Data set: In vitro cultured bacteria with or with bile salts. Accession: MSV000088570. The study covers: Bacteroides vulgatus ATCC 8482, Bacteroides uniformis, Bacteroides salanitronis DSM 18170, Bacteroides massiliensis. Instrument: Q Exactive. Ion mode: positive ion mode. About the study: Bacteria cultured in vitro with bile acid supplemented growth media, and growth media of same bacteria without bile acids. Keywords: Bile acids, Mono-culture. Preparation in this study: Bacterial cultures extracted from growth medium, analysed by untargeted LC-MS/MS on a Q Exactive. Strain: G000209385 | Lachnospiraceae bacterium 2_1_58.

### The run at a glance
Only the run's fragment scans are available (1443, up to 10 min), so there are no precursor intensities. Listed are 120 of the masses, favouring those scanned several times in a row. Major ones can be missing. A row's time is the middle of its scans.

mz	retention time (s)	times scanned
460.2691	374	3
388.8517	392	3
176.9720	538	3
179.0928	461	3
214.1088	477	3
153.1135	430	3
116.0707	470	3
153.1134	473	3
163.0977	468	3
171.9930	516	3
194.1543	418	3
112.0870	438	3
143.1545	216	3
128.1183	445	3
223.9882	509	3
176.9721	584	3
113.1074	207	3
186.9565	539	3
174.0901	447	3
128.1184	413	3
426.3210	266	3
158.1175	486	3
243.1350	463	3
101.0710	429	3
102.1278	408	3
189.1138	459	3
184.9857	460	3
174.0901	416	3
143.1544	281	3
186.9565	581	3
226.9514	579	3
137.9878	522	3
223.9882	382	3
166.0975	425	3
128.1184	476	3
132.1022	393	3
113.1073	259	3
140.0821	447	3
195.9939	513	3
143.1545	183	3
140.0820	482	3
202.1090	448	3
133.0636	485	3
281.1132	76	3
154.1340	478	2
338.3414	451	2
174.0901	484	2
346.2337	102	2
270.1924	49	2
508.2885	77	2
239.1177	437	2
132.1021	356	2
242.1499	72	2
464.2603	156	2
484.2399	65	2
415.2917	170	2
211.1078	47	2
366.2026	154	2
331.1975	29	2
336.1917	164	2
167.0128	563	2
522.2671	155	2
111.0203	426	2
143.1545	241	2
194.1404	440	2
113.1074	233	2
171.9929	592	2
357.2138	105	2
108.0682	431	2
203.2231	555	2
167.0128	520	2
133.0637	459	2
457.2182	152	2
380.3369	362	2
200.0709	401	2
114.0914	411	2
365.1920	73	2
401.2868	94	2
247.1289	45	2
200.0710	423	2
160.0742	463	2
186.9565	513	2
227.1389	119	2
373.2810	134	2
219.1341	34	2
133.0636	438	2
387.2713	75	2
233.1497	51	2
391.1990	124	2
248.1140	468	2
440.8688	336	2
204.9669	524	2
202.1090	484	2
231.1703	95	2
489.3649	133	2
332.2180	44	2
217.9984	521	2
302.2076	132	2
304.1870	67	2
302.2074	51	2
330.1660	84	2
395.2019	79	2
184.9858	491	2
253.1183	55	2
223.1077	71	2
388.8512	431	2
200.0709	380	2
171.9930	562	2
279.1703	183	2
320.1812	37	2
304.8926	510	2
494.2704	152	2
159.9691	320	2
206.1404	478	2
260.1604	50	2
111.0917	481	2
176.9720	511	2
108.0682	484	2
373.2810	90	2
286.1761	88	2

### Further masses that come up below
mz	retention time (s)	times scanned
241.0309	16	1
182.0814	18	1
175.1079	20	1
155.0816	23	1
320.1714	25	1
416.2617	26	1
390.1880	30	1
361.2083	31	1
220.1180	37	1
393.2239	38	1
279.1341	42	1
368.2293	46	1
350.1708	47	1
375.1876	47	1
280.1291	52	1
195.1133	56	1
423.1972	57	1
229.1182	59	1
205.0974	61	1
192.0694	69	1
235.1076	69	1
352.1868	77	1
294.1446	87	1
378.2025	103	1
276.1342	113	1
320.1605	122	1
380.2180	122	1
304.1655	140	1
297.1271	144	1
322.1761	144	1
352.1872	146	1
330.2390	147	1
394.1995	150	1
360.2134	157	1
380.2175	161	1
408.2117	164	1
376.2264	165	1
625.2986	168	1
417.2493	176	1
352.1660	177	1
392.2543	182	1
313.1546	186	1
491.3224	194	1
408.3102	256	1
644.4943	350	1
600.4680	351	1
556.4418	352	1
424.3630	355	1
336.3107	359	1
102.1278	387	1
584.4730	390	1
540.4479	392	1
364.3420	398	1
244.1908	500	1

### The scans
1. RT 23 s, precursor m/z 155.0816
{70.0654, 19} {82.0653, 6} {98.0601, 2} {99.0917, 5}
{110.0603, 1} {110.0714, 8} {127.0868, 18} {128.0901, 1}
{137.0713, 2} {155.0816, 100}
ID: Likely Cyclo-prolylglycine, O=C1NCC(=O)N2CCCC12 or a close isomer (C7H10N2O2, [M+H]+).
Peak assignments: m/z 70.0654 C4H8N+ (C3H3NO2 lost); m/z 82.0653 C5H8N+ (C2H3NO2 lost); m/z 98.0601 C5H8NO+ (C2H3NO lost); m/z 99.0917 C5H11N2+ (C2O2 lost); m/z 110.0603 C6H8NO+ (CH3NO lost); m/z 127.0868 C6H11N2O+ (CO lost); m/z 137.0713 C7H9N2O+ (H2O lost); m/z 155.0816 C7H11N2O2+ (precursor)

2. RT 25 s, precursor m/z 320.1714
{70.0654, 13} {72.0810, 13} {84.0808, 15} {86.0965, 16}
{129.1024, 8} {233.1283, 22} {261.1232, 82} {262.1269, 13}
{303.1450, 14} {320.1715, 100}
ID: Likely N=C(N)NCCCC1NC(=O)C(Cc2ccc(O)cc2)NC1=O or a close isomer (C15H21N5O3, [M+H]+).
Peak assignments: m/z 70.0654 C4H8N+; m/z 72.0810 C4H10N+; m/z 84.0808 C5H10N+; m/z 86.0965 C5H12N+; m/z 129.1024 C6H13N2O+ (C9H9N3O2 lost); m/z 233.1283 C13H17N2O2+ (C2H5N3O lost); m/z 261.1232 C14H17N2O3+ (CH5N3 lost); m/z 303.1450 C15H19N4O3+ (NH3 lost); m/z 320.1715 C15H22N5O3+ (precursor)

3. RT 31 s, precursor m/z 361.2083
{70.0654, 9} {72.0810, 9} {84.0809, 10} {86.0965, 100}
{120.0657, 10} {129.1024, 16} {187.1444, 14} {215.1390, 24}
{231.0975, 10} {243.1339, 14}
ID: Tentatively Leu-Gln-Thr, CC(C)CC(N)C(=O)NC(CCC(N)=O)C(=O)NC(C(=O)O)C(C)O or a related isomer (C15H28N4O6, [M+H]+).
Chance of each structure for C15H28N4O6 [M+H]+: Leu-Gln-Thr, CC(C)CC(N)C(=O)NC(CCC(N)=O)C(=O)NC(C(=O)O)C(C)O (33%); Leu-Thr-Gln, CC(C)CC(N)C(=O)NC(C(=O)NC(CCC(N)=O)C(=O)O)C(C)O (5%); Ile-Gln-Thr, CCC(C)C(N)C(=O)NC(CCC(N)=O)C(=O)NC(C(=O)O)C(C)O (5%); other (57%)
Peak assignments: m/z 70.0654 C4H8N+; m/z 72.0810 C4H10N+; m/z 84.0809 C5H10N+; m/z 86.0965 C5H12N+; m/z 120.0657 C4H10NO3+; m/z 129.1024 C6H13N2O+; m/z 187.1444 C9H19N2O2+ (C6H10N2O4 lost); m/z 215.1390 C10H19N2O3+ (C5H10N2O3 lost); m/z 231.0975 C9H15N2O5+ (C6H14N2O lost); m/z 243.1339 C11H19N2O4+ (C4H10N2O2 lost)

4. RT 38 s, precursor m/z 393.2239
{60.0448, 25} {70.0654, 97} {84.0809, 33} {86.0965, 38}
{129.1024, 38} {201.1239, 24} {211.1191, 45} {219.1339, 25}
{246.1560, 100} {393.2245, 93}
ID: Tentatively Ala-Arg-Phe, CC(N)C(=O)NC(CCCN=C(N)N)C(=O)NC(Cc1ccccc1)C(=O)O or a related isomer (C18H28N6O4, [M+H]+).
Chance of each structure for C18H28N6O4 [M+H]+: Ala-Arg-Phe, CC(N)C(=O)NC(CCCN=C(N)N)C(=O)NC(Cc1ccccc1)C(=O)O (18%); Phe-Ala-Arg, CC(NC(=O)C(N)Cc1ccccc1)C(=O)NC(CCCNC(=N)N)C(=O)O (12%); other (70%)
Peak assignments: m/z 60.0448 C2H6NO+; m/z 70.0654 C4H8N+; m/z 84.0809 C5H10N+; m/z 86.0965 C5H12N+; m/z 129.1024 C6H13N2O+; m/z 201.1239 C9H17N2O3+ (C9H12N4O lost); m/z 211.1191 C9H15N4O2+ (C9H14N2O2 lost); m/z 219.1339 C9H19N2O4+ (C9H10N4 lost); m/z 246.1560 C9H20N5O3+ (C9H9NO lost); m/z 393.2245 C18H29N6O4+ (precursor)

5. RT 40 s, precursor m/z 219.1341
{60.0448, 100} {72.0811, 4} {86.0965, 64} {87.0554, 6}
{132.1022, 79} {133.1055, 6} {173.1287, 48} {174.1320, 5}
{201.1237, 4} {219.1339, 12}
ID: C9H18N2O4, seen as [M+H]+. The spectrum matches Serylleucine, CC(C)CC(NC(=O)C(N)CO)C(=O)O (MSI level 2). A positional isomer or stereoisomer could give the same spectrum.
Peak assignments: m/z 60.0448 C2H6NO+ (C7H13NO3 lost); m/z 72.0811 C4H10N+ (C5H9NO4 lost); m/z 86.0965 C5H12N+ (C4H7NO4 lost); m/z 87.0554 C3H7N2O+ (C6H12O3 lost); m/z 132.1022 C6H14NO2+ (C3H5NO2 lost); m/z 173.1287 C8H17N2O2+ (CH2O2 lost); m/z 201.1237 C9H17N2O3+ (H2O lost); m/z 219.1339 C9H19N2O4+ (precursor)

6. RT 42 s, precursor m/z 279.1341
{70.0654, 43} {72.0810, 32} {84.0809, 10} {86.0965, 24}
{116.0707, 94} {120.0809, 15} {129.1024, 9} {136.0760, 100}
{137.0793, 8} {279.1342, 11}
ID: Tentative: tyrosyl-proline (C14H18N2O4, [M+H]+), C(=O)(O)C1CCCN1C(=O)C(N)Cc1ccc(O)cc1, or a close isomer.
Peak assignments: m/z 70.0654 C4H8N+; m/z 72.0810 C4H10N+; m/z 84.0809 C5H10N+ (C9H9NO4 lost); m/z 86.0965 C5H12N+ (C9H7NO4 lost); m/z 116.0707 C5H10NO2+ (C9H9NO2 lost); m/z 120.0809 C8H10N+ (C6H9NO4 lost); m/z 136.0760 C8H10NO+ (C6H9NO3 lost); m/z 279.1342 C14H19N2O4+ (precursor)

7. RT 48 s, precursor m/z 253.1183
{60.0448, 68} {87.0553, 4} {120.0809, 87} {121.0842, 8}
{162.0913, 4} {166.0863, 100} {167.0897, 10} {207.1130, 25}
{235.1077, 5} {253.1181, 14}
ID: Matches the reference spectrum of Ser-phe. Formula C12H16N2O4, ion [M+H]+, structure NC(CO)C(=O)NC(Cc1ccccc1)C(=O)O.
Peak assignments: m/z 60.0448 C2H6NO+ (C10H11NO3 lost); m/z 87.0553 C3H7N2O+ (C9H10O3 lost); m/z 120.0809 C8H10N+ phenylalanine immonium; m/z 162.0913 C10H12NO+ (C2H5NO3 lost); m/z 166.0863 C9H12NO2+ (piece *NC(Cc1ccccc1)C(=O)O); m/z 207.1130 C11H15N2O2+ (CH2O2 lost); m/z 235.1077 C12H15N2O3+ (H2O lost); m/z 253.1181 C12H17N2O4+ (precursor)

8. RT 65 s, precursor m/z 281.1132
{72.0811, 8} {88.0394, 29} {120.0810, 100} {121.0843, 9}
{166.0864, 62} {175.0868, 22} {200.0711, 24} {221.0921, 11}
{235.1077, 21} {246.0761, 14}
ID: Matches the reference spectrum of Asp-Phe. Formula C13H16N2O5, ion [M+H]+, structure NC(CC(=O)O)C(O)=NC(Cc1ccccc1)C(=O)O.
Peak assignments: m/z 88.0394 C3H6NO2+ (C10H11NO3 lost); m/z 120.0810 C8H10N+ phenylalanine immonium; m/z 166.0864 C9H12NO2+ (C4H5NO3 lost); m/z 175.0868 C10H11N2O+ (C3H6O4 lost); m/z 200.0711 C12H10NO2+; m/z 221.0921 C11H13N2O3+ (piece *C(N)C(O)=NC(Cc1ccccc1)C(=O)O); m/z 235.1077 C12H15N2O3+ (CH2O2 lost); m/z 246.0761 C13H12NO4+ (H2O + NH3 lost)

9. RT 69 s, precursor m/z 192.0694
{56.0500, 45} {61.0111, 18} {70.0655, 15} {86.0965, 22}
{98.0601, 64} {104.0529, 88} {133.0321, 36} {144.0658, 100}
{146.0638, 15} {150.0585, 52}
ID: [M+H]+, C7H13NO3S, CSCCC(N=C(C)O)C(=O)O, N-acetyl-dl-methionine [level 2] Ambiguous: CCCC(=O)NC(CS)C(=O)O fits too.
Peak assignments: m/z 56.0500 C3H6N+ (C4H8O3S lost); m/z 61.0111 C2H5S+ (C5H9NO3 lost); m/z 98.0601 C5H8NO+ (C2H6O2S lost); m/z 104.0529 C4H10NS+ (C3H4O3 lost); m/z 133.0321 C5H9O2S+ (C2H5NO lost); m/z 144.0658 C6H10NO3+ (CH4S lost); m/z 146.0638 C6H12NOS+ (CH2O2 lost); m/z 150.0585 C5H12NO2S+ (C2H2O lost)

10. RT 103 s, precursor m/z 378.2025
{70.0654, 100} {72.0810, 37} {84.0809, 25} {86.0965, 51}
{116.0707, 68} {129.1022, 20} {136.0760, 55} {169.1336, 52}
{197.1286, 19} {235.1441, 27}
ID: Tentatively Val-Tyr-Pro, CC(C)C(N)C(=O)NC(Cc1ccc(O)cc1)C(=O)N1CCCC1C(=O)O or a related isomer (C19H27N3O5, [M+H]+). Class: Carboxylic acids and derivatives.
Chance of each structure for C19H27N3O5 [M+H]+: Val-Tyr-Pro, CC(C)C(N)C(=O)NC(Cc1ccc(O)cc1)C(=O)N1CCCC1C(=O)O (25%); Tyr-Val-Pro, CC(C)C(NC(=O)C(N)Cc1ccc(O)cc1)C(=O)N1CCCC1C(=O)O (21%); other (54%)
Peak assignments: m/z 70.0654 C4H8N+; m/z 72.0810 C4H10N+; m/z 84.0809 C5H10N+; m/z 86.0965 C5H12N+; m/z 116.0707 C5H10NO2+; m/z 129.1022 C6H13N2O+; m/z 136.0760 C8H10NO+; m/z 169.1336 C9H17N2O+; m/z 197.1286 C10H17N2O2+ (C9H11NO3 lost); m/z 235.1441 C13H19N2O2+ (C6H9NO3 lost)

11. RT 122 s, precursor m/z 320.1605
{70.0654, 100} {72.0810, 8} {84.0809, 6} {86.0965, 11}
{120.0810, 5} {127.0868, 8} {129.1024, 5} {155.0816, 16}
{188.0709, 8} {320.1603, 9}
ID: Tentatively Pro-Gly-Phe, O=C(CNC(=O)C1CCCN1)NC(Cc1ccccc1)C(=O)O or a related isomer (C16H21N3O4, [M+H]+).
Peak assignments: m/z 70.0654 C4H8N+; m/z 72.0810 C4H10N+; m/z 84.0809 C5H10N+; m/z 86.0965 C5H12N+; m/z 120.0810 C8H10N+; m/z 127.0868 C6H11N2O+ (C10H11NO3 lost); m/z 129.1024 C6H13N2O+ (C10H9NO3 lost); m/z 155.0816 C7H11N2O2+ (C9H11NO2 lost); m/z 188.0709 C11H10NO2+ (C5H12N2O2 lost); m/z 320.1603 C16H22N3O4+ (precursor)

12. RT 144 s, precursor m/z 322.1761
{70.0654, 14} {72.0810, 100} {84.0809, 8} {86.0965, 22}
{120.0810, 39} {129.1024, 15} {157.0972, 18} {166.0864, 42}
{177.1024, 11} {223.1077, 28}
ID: Tentatively Val-Gly-Phe, CC(C)C(N)C(=O)NCC(=O)NC(Cc1ccccc1)C(=O)O or a related isomer (C16H23N3O4, [M+H]+).
Peak assignments: m/z 70.0654 C4H8N+; m/z 72.0810 C4H10N+; m/z 84.0809 C5H10N+; m/z 86.0965 C5H12N+; m/z 120.0810 C8H10N+; m/z 129.1024 C6H13N2O+ (C10H11NO3 lost); m/z 157.0972 C7H13N2O2+ (C9H11NO2 lost); m/z 166.0864 C9H12NO2+ (C7H12N2O2 lost); m/z 177.1024 C10H13N2O+ (C6H11NO3 lost); m/z 223.1077 C11H15N2O3+ (C5H9NO lost)

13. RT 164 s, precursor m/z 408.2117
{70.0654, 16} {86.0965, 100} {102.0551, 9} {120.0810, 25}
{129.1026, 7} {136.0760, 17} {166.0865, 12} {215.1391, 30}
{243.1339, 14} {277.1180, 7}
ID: Tentatively Ile-Glu-Phe, CCC(C)C(N)C(=O)NC(CCC(=O)O)C(=O)NC(Cc1ccccc1)C(=O)O or a related isomer (C20H29N3O6, [M+H]+).
Chance of each structure for C20H29N3O6 [M+H]+: Ile-Glu-Phe, CCC(C)C(N)C(=O)NC(CCC(=O)O)C(=O)NC(Cc1ccccc1)C(=O)O (34%); Leu-Glu-Phe, CC(C)CC(N)C(=O)NC(CCC(=O)O)C(=O)NC(Cc1ccccc1)C(=O)O (9%); Glu-Ile-Phe, CCC(C)C(NC(=O)C(N)CCC(=O)O)C(=O)NC(Cc1ccccc1)C(=O)O (4%); other (53%)
Peak assignments: m/z 70.0654 C4H8N+; m/z 86.0965 C5H12N+; m/z 102.0551 C4H8NO2+; m/z 120.0810 C8H10N+; m/z 129.1026 C6H13N2O+; m/z 136.0760 C8H10NO+; m/z 166.0865 C9H12NO2+; m/z 215.1391 C10H19N2O3+ (C10H11NO3 lost); m/z 243.1339 C11H19N2O4+ (C9H11NO2 lost); m/z 277.1180 C14H17N2O4+ (C6H13NO2 lost)

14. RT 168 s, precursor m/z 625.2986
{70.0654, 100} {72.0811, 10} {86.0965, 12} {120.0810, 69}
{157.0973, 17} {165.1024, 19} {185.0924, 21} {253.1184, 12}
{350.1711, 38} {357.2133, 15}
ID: Tentatively NC(=O)CCC(NC(=O)C(N)Cc1ccccc1)C(=O)N1CCCC1C(=O)NC(CO)C(=O)NC(Cc1ccccc1)C(=O)O or a related isomer (C31H40N6O8, [M+H]+).
Peak assignments: m/z 70.0654 C4H8N+; m/z 72.0811 C4H10N+; m/z 86.0965 C5H12N+; m/z 120.0810 C8H10N+; m/z 157.0973 C7H13N2O2+; m/z 165.1024 C9H13N2O+; m/z 185.0924 C8H13N2O3+; m/z 253.1184 C12H17N2O4+; m/z 350.1711 C17H24N3O5+; m/z 357.2133 C16H29N4O5+

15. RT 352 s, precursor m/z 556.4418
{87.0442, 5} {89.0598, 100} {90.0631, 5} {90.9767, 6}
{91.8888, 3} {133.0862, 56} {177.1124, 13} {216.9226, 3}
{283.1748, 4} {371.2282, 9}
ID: Likely Octaethylene glycol monododecyl ether, CCCCCCCCCCCCOCCOCCOCCOCCOCCOCCOCCOCCO or a close isomer (C28H58O9, [M+NH4]+).
Peak assignments: m/z 87.0442 C4H7O2+; m/z 89.0598 C4H9O2+; m/z 133.0862 C6H13O3+; m/z 177.1124 C8H17O4+; m/z 371.2282 C16H35O9+ (C12H27N lost)

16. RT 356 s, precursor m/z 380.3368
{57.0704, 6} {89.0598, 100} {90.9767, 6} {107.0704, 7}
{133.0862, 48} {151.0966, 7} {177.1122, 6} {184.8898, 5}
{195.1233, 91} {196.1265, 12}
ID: Tentatively 3,6,9,12-Tetraoxatetracosan-1-ol, CCCCCCCCCCCCOCCOCCOCCOCCO or a related isomer (C20H42O5, [M+NH4]+). Class: Organooxygen compounds.
Peak assignments: m/z 57.0704 C4H9+; m/z 107.0704 C4H11O3+; m/z 151.0966 C6H15O4+; m/z 195.1233 C8H19O5+ (C12H27N lost)

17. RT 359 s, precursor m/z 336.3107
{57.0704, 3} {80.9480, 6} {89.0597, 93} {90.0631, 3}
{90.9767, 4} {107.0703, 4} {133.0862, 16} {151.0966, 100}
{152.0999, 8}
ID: Likely Triethylene Glycol Monododecyl Ether, CCCCCCCCCCCCOCCOCCOCCO or a close isomer (C18H38O4, [M+NH4]+).
Peak assignments: m/z 107.0703 C4H11O3+; m/z 151.0966 C6H15O4+ (C12H27N lost)

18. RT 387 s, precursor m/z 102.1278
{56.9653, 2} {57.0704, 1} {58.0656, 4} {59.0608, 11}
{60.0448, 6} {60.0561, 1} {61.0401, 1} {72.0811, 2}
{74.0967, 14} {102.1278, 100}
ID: [M+H]+ of C6H15N, probably Triethylamine, CCN(CC)CC. Class: Organonitrogen compounds.
Chance of each structure for C6H15N [M+H]+: Triethylamine, CCN(CC)CC (79%); other (21%)
Peak assignments: m/z 57.0704 C4H9+ (C2H7N lost); m/z 58.0656 C3H8N+ (C3H8 lost); m/z 72.0811 C4H10N+ (C2H6 lost); m/z 74.0967 C4H12N+ (C2H4 lost); m/z 102.1278 C6H16N+ (precursor)

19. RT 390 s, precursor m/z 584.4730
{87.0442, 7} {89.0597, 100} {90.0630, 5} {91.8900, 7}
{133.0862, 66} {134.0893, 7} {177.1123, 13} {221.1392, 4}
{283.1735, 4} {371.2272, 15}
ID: Tentatively CCCCCCCCCCCCCCOCCOCCOCCOCCOCCOCCOCCOCCO or a related isomer (C30H62O9, [M+NH4]+).
Peak assignments: m/z 87.0442 C4H7O2+; m/z 89.0597 C4H9O2+; m/z 133.0862 C6H13O3+; m/z 177.1123 C8H17O4+; m/z 221.1392 C10H21O5+; m/z 371.2272 C16H35O9+

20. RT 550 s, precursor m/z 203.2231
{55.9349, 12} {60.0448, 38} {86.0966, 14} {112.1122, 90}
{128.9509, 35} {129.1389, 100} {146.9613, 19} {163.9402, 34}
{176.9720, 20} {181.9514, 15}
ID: [M+H]+ of C10H26N4, probably Spermine, NCCCNCCCCNCCCN. Some main peaks are unassigned, so the spectrum may be mixed.

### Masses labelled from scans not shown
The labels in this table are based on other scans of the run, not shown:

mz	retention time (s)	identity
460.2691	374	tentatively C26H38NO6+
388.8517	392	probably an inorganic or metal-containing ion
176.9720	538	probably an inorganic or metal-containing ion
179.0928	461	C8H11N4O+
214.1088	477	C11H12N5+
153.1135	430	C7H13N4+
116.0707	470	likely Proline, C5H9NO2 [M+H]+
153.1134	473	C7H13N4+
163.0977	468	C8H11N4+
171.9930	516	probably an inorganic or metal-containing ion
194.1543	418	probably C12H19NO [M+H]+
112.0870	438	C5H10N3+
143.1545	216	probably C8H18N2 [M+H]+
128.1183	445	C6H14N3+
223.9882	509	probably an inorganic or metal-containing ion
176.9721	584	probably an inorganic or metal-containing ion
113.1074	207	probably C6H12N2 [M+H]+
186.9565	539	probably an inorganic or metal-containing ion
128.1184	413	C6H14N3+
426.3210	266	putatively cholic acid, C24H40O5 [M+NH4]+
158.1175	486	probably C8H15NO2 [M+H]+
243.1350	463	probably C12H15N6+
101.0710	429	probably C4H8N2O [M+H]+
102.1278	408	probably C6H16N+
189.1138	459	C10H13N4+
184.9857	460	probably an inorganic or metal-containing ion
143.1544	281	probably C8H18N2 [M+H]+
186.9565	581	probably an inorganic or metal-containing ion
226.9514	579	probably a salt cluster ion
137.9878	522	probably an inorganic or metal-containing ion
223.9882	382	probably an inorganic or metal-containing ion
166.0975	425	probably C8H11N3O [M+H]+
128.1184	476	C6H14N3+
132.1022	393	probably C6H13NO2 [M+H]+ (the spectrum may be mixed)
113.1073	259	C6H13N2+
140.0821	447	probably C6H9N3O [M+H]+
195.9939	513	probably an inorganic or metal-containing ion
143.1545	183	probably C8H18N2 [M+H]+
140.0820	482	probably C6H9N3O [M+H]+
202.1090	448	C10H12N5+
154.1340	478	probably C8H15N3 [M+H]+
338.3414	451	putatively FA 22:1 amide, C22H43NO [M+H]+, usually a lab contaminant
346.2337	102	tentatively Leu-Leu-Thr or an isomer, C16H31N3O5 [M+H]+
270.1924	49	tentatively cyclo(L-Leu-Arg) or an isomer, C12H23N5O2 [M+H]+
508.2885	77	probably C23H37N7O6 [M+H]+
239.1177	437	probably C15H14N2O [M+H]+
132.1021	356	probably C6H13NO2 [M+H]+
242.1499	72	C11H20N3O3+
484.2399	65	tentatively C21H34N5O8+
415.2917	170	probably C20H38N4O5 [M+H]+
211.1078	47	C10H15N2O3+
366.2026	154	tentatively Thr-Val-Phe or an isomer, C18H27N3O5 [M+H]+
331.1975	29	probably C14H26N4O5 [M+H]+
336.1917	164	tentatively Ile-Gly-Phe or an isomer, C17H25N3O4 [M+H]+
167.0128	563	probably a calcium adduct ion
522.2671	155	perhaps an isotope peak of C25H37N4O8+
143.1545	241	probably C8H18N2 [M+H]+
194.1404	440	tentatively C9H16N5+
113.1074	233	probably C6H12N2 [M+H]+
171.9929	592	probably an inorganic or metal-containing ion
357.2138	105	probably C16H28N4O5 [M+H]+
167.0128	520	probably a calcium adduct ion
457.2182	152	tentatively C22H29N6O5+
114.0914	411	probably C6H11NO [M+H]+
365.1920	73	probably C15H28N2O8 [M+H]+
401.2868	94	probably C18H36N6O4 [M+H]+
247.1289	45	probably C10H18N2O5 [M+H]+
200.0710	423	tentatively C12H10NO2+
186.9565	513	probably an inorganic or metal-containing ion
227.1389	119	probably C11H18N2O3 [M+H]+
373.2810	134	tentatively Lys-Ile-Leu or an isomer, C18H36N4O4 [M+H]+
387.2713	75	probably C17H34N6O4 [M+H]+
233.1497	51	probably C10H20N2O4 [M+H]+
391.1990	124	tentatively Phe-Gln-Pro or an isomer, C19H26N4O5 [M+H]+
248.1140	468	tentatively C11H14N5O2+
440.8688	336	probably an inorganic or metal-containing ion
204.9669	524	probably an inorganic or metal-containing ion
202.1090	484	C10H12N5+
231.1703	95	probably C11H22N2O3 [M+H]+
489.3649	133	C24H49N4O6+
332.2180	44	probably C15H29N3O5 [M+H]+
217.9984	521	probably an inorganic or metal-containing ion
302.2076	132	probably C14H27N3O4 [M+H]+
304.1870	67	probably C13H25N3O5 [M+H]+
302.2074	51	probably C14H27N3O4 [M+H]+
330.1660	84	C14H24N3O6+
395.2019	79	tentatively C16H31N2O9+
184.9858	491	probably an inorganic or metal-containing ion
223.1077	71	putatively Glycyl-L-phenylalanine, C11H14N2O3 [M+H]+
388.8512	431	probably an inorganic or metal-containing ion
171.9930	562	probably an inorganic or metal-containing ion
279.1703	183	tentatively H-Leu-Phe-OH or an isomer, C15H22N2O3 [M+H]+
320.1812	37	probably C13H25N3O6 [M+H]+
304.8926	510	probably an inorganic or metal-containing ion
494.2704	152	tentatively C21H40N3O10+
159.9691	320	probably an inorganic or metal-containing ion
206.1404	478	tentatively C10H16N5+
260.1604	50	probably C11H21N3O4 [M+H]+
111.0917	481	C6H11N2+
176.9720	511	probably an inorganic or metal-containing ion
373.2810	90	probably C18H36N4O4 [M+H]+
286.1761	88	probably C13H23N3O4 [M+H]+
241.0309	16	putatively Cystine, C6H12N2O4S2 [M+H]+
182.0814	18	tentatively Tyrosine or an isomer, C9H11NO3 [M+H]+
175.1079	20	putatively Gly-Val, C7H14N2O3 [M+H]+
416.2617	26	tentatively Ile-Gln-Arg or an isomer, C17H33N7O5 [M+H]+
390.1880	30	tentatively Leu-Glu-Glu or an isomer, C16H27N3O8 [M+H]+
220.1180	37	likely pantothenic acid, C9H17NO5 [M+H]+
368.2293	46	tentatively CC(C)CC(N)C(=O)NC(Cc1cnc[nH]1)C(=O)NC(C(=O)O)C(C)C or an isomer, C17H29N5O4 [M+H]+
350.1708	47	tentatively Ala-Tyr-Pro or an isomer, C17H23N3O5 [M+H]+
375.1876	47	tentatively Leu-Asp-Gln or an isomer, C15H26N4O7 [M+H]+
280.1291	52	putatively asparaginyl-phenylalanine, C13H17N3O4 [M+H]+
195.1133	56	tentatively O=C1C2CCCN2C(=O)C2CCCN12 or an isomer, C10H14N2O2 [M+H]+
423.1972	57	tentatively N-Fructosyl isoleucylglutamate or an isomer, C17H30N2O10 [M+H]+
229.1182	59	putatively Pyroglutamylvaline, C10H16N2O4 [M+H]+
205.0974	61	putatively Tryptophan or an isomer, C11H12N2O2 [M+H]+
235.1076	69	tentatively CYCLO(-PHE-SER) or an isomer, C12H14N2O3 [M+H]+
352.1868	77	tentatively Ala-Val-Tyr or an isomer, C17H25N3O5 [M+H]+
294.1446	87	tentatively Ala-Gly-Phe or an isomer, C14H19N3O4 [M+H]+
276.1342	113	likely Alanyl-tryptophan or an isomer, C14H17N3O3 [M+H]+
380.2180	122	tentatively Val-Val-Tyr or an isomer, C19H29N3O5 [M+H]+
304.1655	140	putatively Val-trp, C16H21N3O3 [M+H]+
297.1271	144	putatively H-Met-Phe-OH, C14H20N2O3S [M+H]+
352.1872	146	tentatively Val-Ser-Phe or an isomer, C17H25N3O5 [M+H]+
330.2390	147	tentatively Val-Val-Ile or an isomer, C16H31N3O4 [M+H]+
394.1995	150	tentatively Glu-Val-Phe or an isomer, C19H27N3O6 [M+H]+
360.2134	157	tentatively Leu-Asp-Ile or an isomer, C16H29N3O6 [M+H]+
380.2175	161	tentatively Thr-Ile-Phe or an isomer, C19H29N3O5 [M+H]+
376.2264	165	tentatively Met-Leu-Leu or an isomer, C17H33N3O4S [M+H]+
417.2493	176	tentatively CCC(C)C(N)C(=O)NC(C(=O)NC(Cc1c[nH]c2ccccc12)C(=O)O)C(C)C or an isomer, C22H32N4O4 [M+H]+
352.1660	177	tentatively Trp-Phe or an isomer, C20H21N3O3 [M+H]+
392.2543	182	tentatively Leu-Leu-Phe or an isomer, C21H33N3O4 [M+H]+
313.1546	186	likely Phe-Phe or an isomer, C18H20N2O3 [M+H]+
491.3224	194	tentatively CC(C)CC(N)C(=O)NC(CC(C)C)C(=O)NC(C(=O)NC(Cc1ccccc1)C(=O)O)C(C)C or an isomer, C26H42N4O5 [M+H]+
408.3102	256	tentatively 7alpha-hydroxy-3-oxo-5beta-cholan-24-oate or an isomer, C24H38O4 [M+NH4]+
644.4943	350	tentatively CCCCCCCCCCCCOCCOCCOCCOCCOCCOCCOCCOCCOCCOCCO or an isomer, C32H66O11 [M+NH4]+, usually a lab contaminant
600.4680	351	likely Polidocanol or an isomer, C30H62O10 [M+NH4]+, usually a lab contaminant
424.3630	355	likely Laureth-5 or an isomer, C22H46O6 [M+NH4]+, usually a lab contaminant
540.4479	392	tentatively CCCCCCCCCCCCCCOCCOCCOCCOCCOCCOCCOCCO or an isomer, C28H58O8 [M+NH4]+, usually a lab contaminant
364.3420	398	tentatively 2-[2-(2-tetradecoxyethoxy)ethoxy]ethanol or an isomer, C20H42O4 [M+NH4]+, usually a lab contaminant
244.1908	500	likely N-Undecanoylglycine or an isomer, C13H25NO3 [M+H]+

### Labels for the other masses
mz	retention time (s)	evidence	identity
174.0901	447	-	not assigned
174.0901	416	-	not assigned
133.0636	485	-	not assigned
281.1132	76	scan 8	putatively Asp-Phe, C13H16N2O5 [M+H]+
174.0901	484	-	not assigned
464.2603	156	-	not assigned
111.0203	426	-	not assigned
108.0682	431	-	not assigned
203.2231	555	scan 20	likely Spermine, C10H26N4 [M+H]+ (the spectrum may be mixed)
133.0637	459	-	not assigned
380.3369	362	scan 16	tentatively 3,6,9,12-Tetraoxatetracosan-1-ol or an isomer, C20H42O5 [M+NH4]+, usually a lab contaminant
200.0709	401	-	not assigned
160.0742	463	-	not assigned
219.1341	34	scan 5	putatively Serylleucine or an isomer, C9H18N2O4 [M+H]+
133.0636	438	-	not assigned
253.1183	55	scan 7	putatively Ser-phe, C12H16N2O4 [M+H]+
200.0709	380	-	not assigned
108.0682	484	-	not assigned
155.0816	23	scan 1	likely Cyclo-prolylglycine or an isomer, C7H10N2O2 [M+H]+
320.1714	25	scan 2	likely N=C(N)NCCCC1NC(=O)C(Cc2ccc(O)cc2)NC1=O or an isomer, C15H21N5O3 [M+H]+
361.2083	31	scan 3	tentatively Leu-Gln-Thr or an isomer, C15H28N4O6 [M+H]+
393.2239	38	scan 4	tentatively Ala-Arg-Phe or an isomer, C18H28N6O4 [M+H]+
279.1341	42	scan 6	tentatively tyrosyl-proline or an isomer, C14H18N2O4 [M+H]+
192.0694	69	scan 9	putatively N-acetyl-dl-methionine or an isomer, C7H13NO3S [M+H]+
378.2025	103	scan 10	tentatively Val-Tyr-Pro or an isomer, C19H27N3O5 [M+H]+
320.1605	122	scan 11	tentatively Pro-Gly-Phe or an isomer, C16H21N3O4 [M+H]+
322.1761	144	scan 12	tentatively Val-Gly-Phe or an isomer, C16H23N3O4 [M+H]+
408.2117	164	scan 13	tentatively Ile-Glu-Phe or an isomer, C20H29N3O6 [M+H]+
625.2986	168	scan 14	tentatively NC(=O)CCC(NC(=O)C(N)Cc1ccccc1)C(=O)N1CCCC1C(=O)NC(CO)C(=O)NC(Cc1ccccc1)C(=O)O or an isomer, C31H40N6O8 [M+H]+
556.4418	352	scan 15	likely Octaethylene glycol monododecyl ether or an isomer, C28H58O9 [M+NH4]+, usually a lab contaminant
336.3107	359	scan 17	likely Triethylene Glycol Monododecyl Ether or an isomer, C18H38O4 [M+NH4]+, usually a lab contaminant
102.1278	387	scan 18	likely Triethylamine, C6H15N [M+H]+, usually a lab contaminant
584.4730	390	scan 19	tentatively CCCCCCCCCCCCCCOCCOCCOCCOCCOCCOCCOCCOCCO or an isomer, C30H62O9 [M+NH4]+, usually a lab contaminant

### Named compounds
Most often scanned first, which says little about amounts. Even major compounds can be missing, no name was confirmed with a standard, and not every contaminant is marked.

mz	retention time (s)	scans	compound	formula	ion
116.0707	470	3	likely Proline	C5H9NO2	[M+H]+
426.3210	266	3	putatively cholic acid	C24H40O5	[M+NH4]+
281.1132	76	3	putatively Asp-Phe	C13H16N2O5	[M+H]+
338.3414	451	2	putatively FA 22:1 amide, usually a lab contaminant	C22H43NO	[M+H]+
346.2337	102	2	tentatively Leu-Leu-Thr or an isomer	C16H31N3O5	[M+H]+
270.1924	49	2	tentatively cyclo(L-Leu-Arg) or an isomer	C12H23N5O2	[M+H]+
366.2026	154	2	tentatively Thr-Val-Phe or an isomer	C18H27N3O5	[M+H]+
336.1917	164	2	tentatively Ile-Gly-Phe or an isomer	C17H25N3O4	[M+H]+
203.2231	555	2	likely Spermine (the spectrum may be mixed)	C10H26N4	[M+H]+
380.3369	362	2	tentatively 3,6,9,12-Tetraoxatetracosan-1-ol or an isomer, usually a lab contaminant	C20H42O5	[M+NH4]+
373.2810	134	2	tentatively Lys-Ile-Leu or an isomer	C18H36N4O4	[M+H]+
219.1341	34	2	putatively Serylleucine or an isomer	C9H18N2O4	[M+H]+
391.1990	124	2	tentatively Phe-Gln-Pro or an isomer	C19H26N4O5	[M+H]+
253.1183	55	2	putatively Ser-phe	C12H16N2O4	[M+H]+
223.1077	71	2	putatively Glycyl-L-phenylalanine	C11H14N2O3	[M+H]+
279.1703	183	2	tentatively H-Leu-Phe-OH or an isomer	C15H22N2O3	[M+H]+
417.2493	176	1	tentatively CCC(C)C(N)C(=O)NC(C(=O)NC(Cc1c[nH]c2ccccc12)C(=O)O)C(C)C or an isomer	C22H32N4O4	[M+H]+
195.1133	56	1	tentatively O=C1C2CCCN2C(=O)C2CCCN12 or an isomer	C10H14N2O2	[M+H]+
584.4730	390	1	tentatively CCCCCCCCCCCCCCOCCOCCOCCOCCOCCOCCOCCOCCO or an isomer, usually a lab contaminant	C30H62O9	[M+NH4]+
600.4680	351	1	likely Polidocanol or an isomer, usually a lab contaminant	C30H62O10	[M+NH4]+
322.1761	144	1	tentatively Val-Gly-Phe or an isomer	C16H23N3O4	[M+H]+
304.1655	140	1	putatively Val-trp	C16H21N3O3	[M+H]+
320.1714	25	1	likely N=C(N)NCCCC1NC(=O)C(Cc2ccc(O)cc2)NC1=O or an isomer	C15H21N5O3	[M+H]+
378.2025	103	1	tentatively Val-Tyr-Pro or an isomer	C19H27N3O5	[M+H]+
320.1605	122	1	tentatively Pro-Gly-Phe or an isomer	C16H21N3O4	[M+H]+
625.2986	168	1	tentatively NC(=O)CCC(NC(=O)C(N)Cc1ccccc1)C(=O)N1CCCC1C(=O)NC(CO)C(=O)NC(Cc1ccccc1)C(=O)O or an isomer	C31H40N6O8	[M+H]+
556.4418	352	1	likely Octaethylene glycol monododecyl ether or an isomer, usually a lab contaminant	C28H58O9	[M+NH4]+
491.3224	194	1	tentatively CC(C)CC(N)C(=O)NC(CC(C)C)C(=O)NC(C(=O)NC(Cc1ccccc1)C(=O)O)C(C)C or an isomer	C26H42N4O5	[M+H]+
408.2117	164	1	tentatively Ile-Glu-Phe or an isomer	C20H29N3O6	[M+H]+
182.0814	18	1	tentatively Tyrosine or an isomer	C9H11NO3	[M+H]+
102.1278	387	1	likely Triethylamine, usually a lab contaminant	C6H15N	[M+H]+
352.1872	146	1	tentatively Val-Ser-Phe or an isomer	C17H25N3O5	[M+H]+
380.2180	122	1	tentatively Val-Val-Tyr or an isomer	C19H29N3O5	[M+H]+
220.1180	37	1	likely pantothenic acid	C9H17NO5	[M+H]+
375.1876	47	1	tentatively Leu-Asp-Gln or an isomer	C15H26N4O7	[M+H]+
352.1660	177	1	tentatively Trp-Phe or an isomer	C20H21N3O3	[M+H]+
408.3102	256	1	tentatively 7alpha-hydroxy-3-oxo-5beta-cholan-24-oate or an isomer	C24H38O4	[M+NH4]+
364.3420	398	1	tentatively 2-[2-(2-tetradecoxyethoxy)ethoxy]ethanol or an isomer, usually a lab contaminant	C20H42O4	[M+NH4]+
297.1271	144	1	putatively H-Met-Phe-OH	C14H20N2O3S	[M+H]+
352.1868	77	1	tentatively Ala-Val-Tyr or an isomer	C17H25N3O5	[M+H]+
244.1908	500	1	likely N-Undecanoylglycine or an isomer	C13H25NO3	[M+H]+
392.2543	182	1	tentatively Leu-Leu-Phe or an isomer	C21H33N3O4	[M+H]+
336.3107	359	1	likely Triethylene Glycol Monododecyl Ether or an isomer, usually a lab contaminant	C18H38O4	[M+NH4]+
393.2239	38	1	tentatively Ala-Arg-Phe or an isomer	C18H28N6O4	[M+H]+
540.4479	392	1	tentatively CCCCCCCCCCCCCCOCCOCCOCCOCCOCCOCCOCCO or an isomer, usually a lab contaminant	C28H58O8	[M+NH4]+
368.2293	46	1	tentatively CC(C)CC(N)C(=O)NC(Cc1cnc[nH]1)C(=O)NC(C(=O)O)C(C)C or an isomer	C17H29N5O4	[M+H]+
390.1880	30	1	tentatively Leu-Glu-Glu or an isomer	C16H27N3O8	[M+H]+
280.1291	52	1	putatively asparaginyl-phenylalanine	C13H17N3O4	[M+H]+
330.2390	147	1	tentatively Val-Val-Ile or an isomer	C16H31N3O4	[M+H]+
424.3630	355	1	likely Laureth-5 or an isomer, usually a lab contaminant	C22H46O6	[M+NH4]+
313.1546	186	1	likely Phe-Phe or an isomer	C18H20N2O3	[M+H]+
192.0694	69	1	putatively N-acetyl-dl-methionine or an isomer	C7H13NO3S	[M+H]+
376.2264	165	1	tentatively Met-Leu-Leu or an isomer	C17H33N3O4S	[M+H]+
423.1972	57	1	tentatively N-Fructosyl isoleucylglutamate or an isomer	C17H30N2O10	[M+H]+
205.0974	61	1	putatively Tryptophan or an isomer	C11H12N2O2	[M+H]+
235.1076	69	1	tentatively CYCLO(-PHE-SER) or an isomer	C12H14N2O3	[M+H]+
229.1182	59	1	putatively Pyroglutamylvaline	C10H16N2O4	[M+H]+
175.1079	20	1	putatively Gly-Val	C7H14N2O3	[M+H]+
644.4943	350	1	tentatively CCCCCCCCCCCCOCCOCCOCCOCCOCCOCCOCCOCCOCCOCCO or an isomer, usually a lab contaminant	C32H66O11	[M+NH4]+
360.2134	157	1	tentatively Leu-Asp-Ile or an isomer	C16H29N3O6	[M+H]+
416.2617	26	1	tentatively Ile-Gln-Arg or an isomer	C17H33N7O5	[M+H]+
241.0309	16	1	putatively Cystine	C6H12N2O4S2	[M+H]+
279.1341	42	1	tentatively tyrosyl-proline or an isomer	C14H18N2O4	[M+H]+
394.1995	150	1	tentatively Glu-Val-Phe or an isomer	C19H27N3O6	[M+H]+
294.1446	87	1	tentatively Ala-Gly-Phe or an isomer	C14H19N3O4	[M+H]+
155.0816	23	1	likely Cyclo-prolylglycine or an isomer	C7H10N2O2	[M+H]+
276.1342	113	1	likely Alanyl-tryptophan or an isomer	C14H17N3O3	[M+H]+
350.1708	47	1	tentatively Ala-Tyr-Pro or an isomer	C17H23N3O5	[M+H]+
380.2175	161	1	tentatively Thr-Ile-Phe or an isomer	C19H29N3O5	[M+H]+
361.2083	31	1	tentatively Leu-Gln-Thr or an isomer	C15H28N4O6	[M+H]+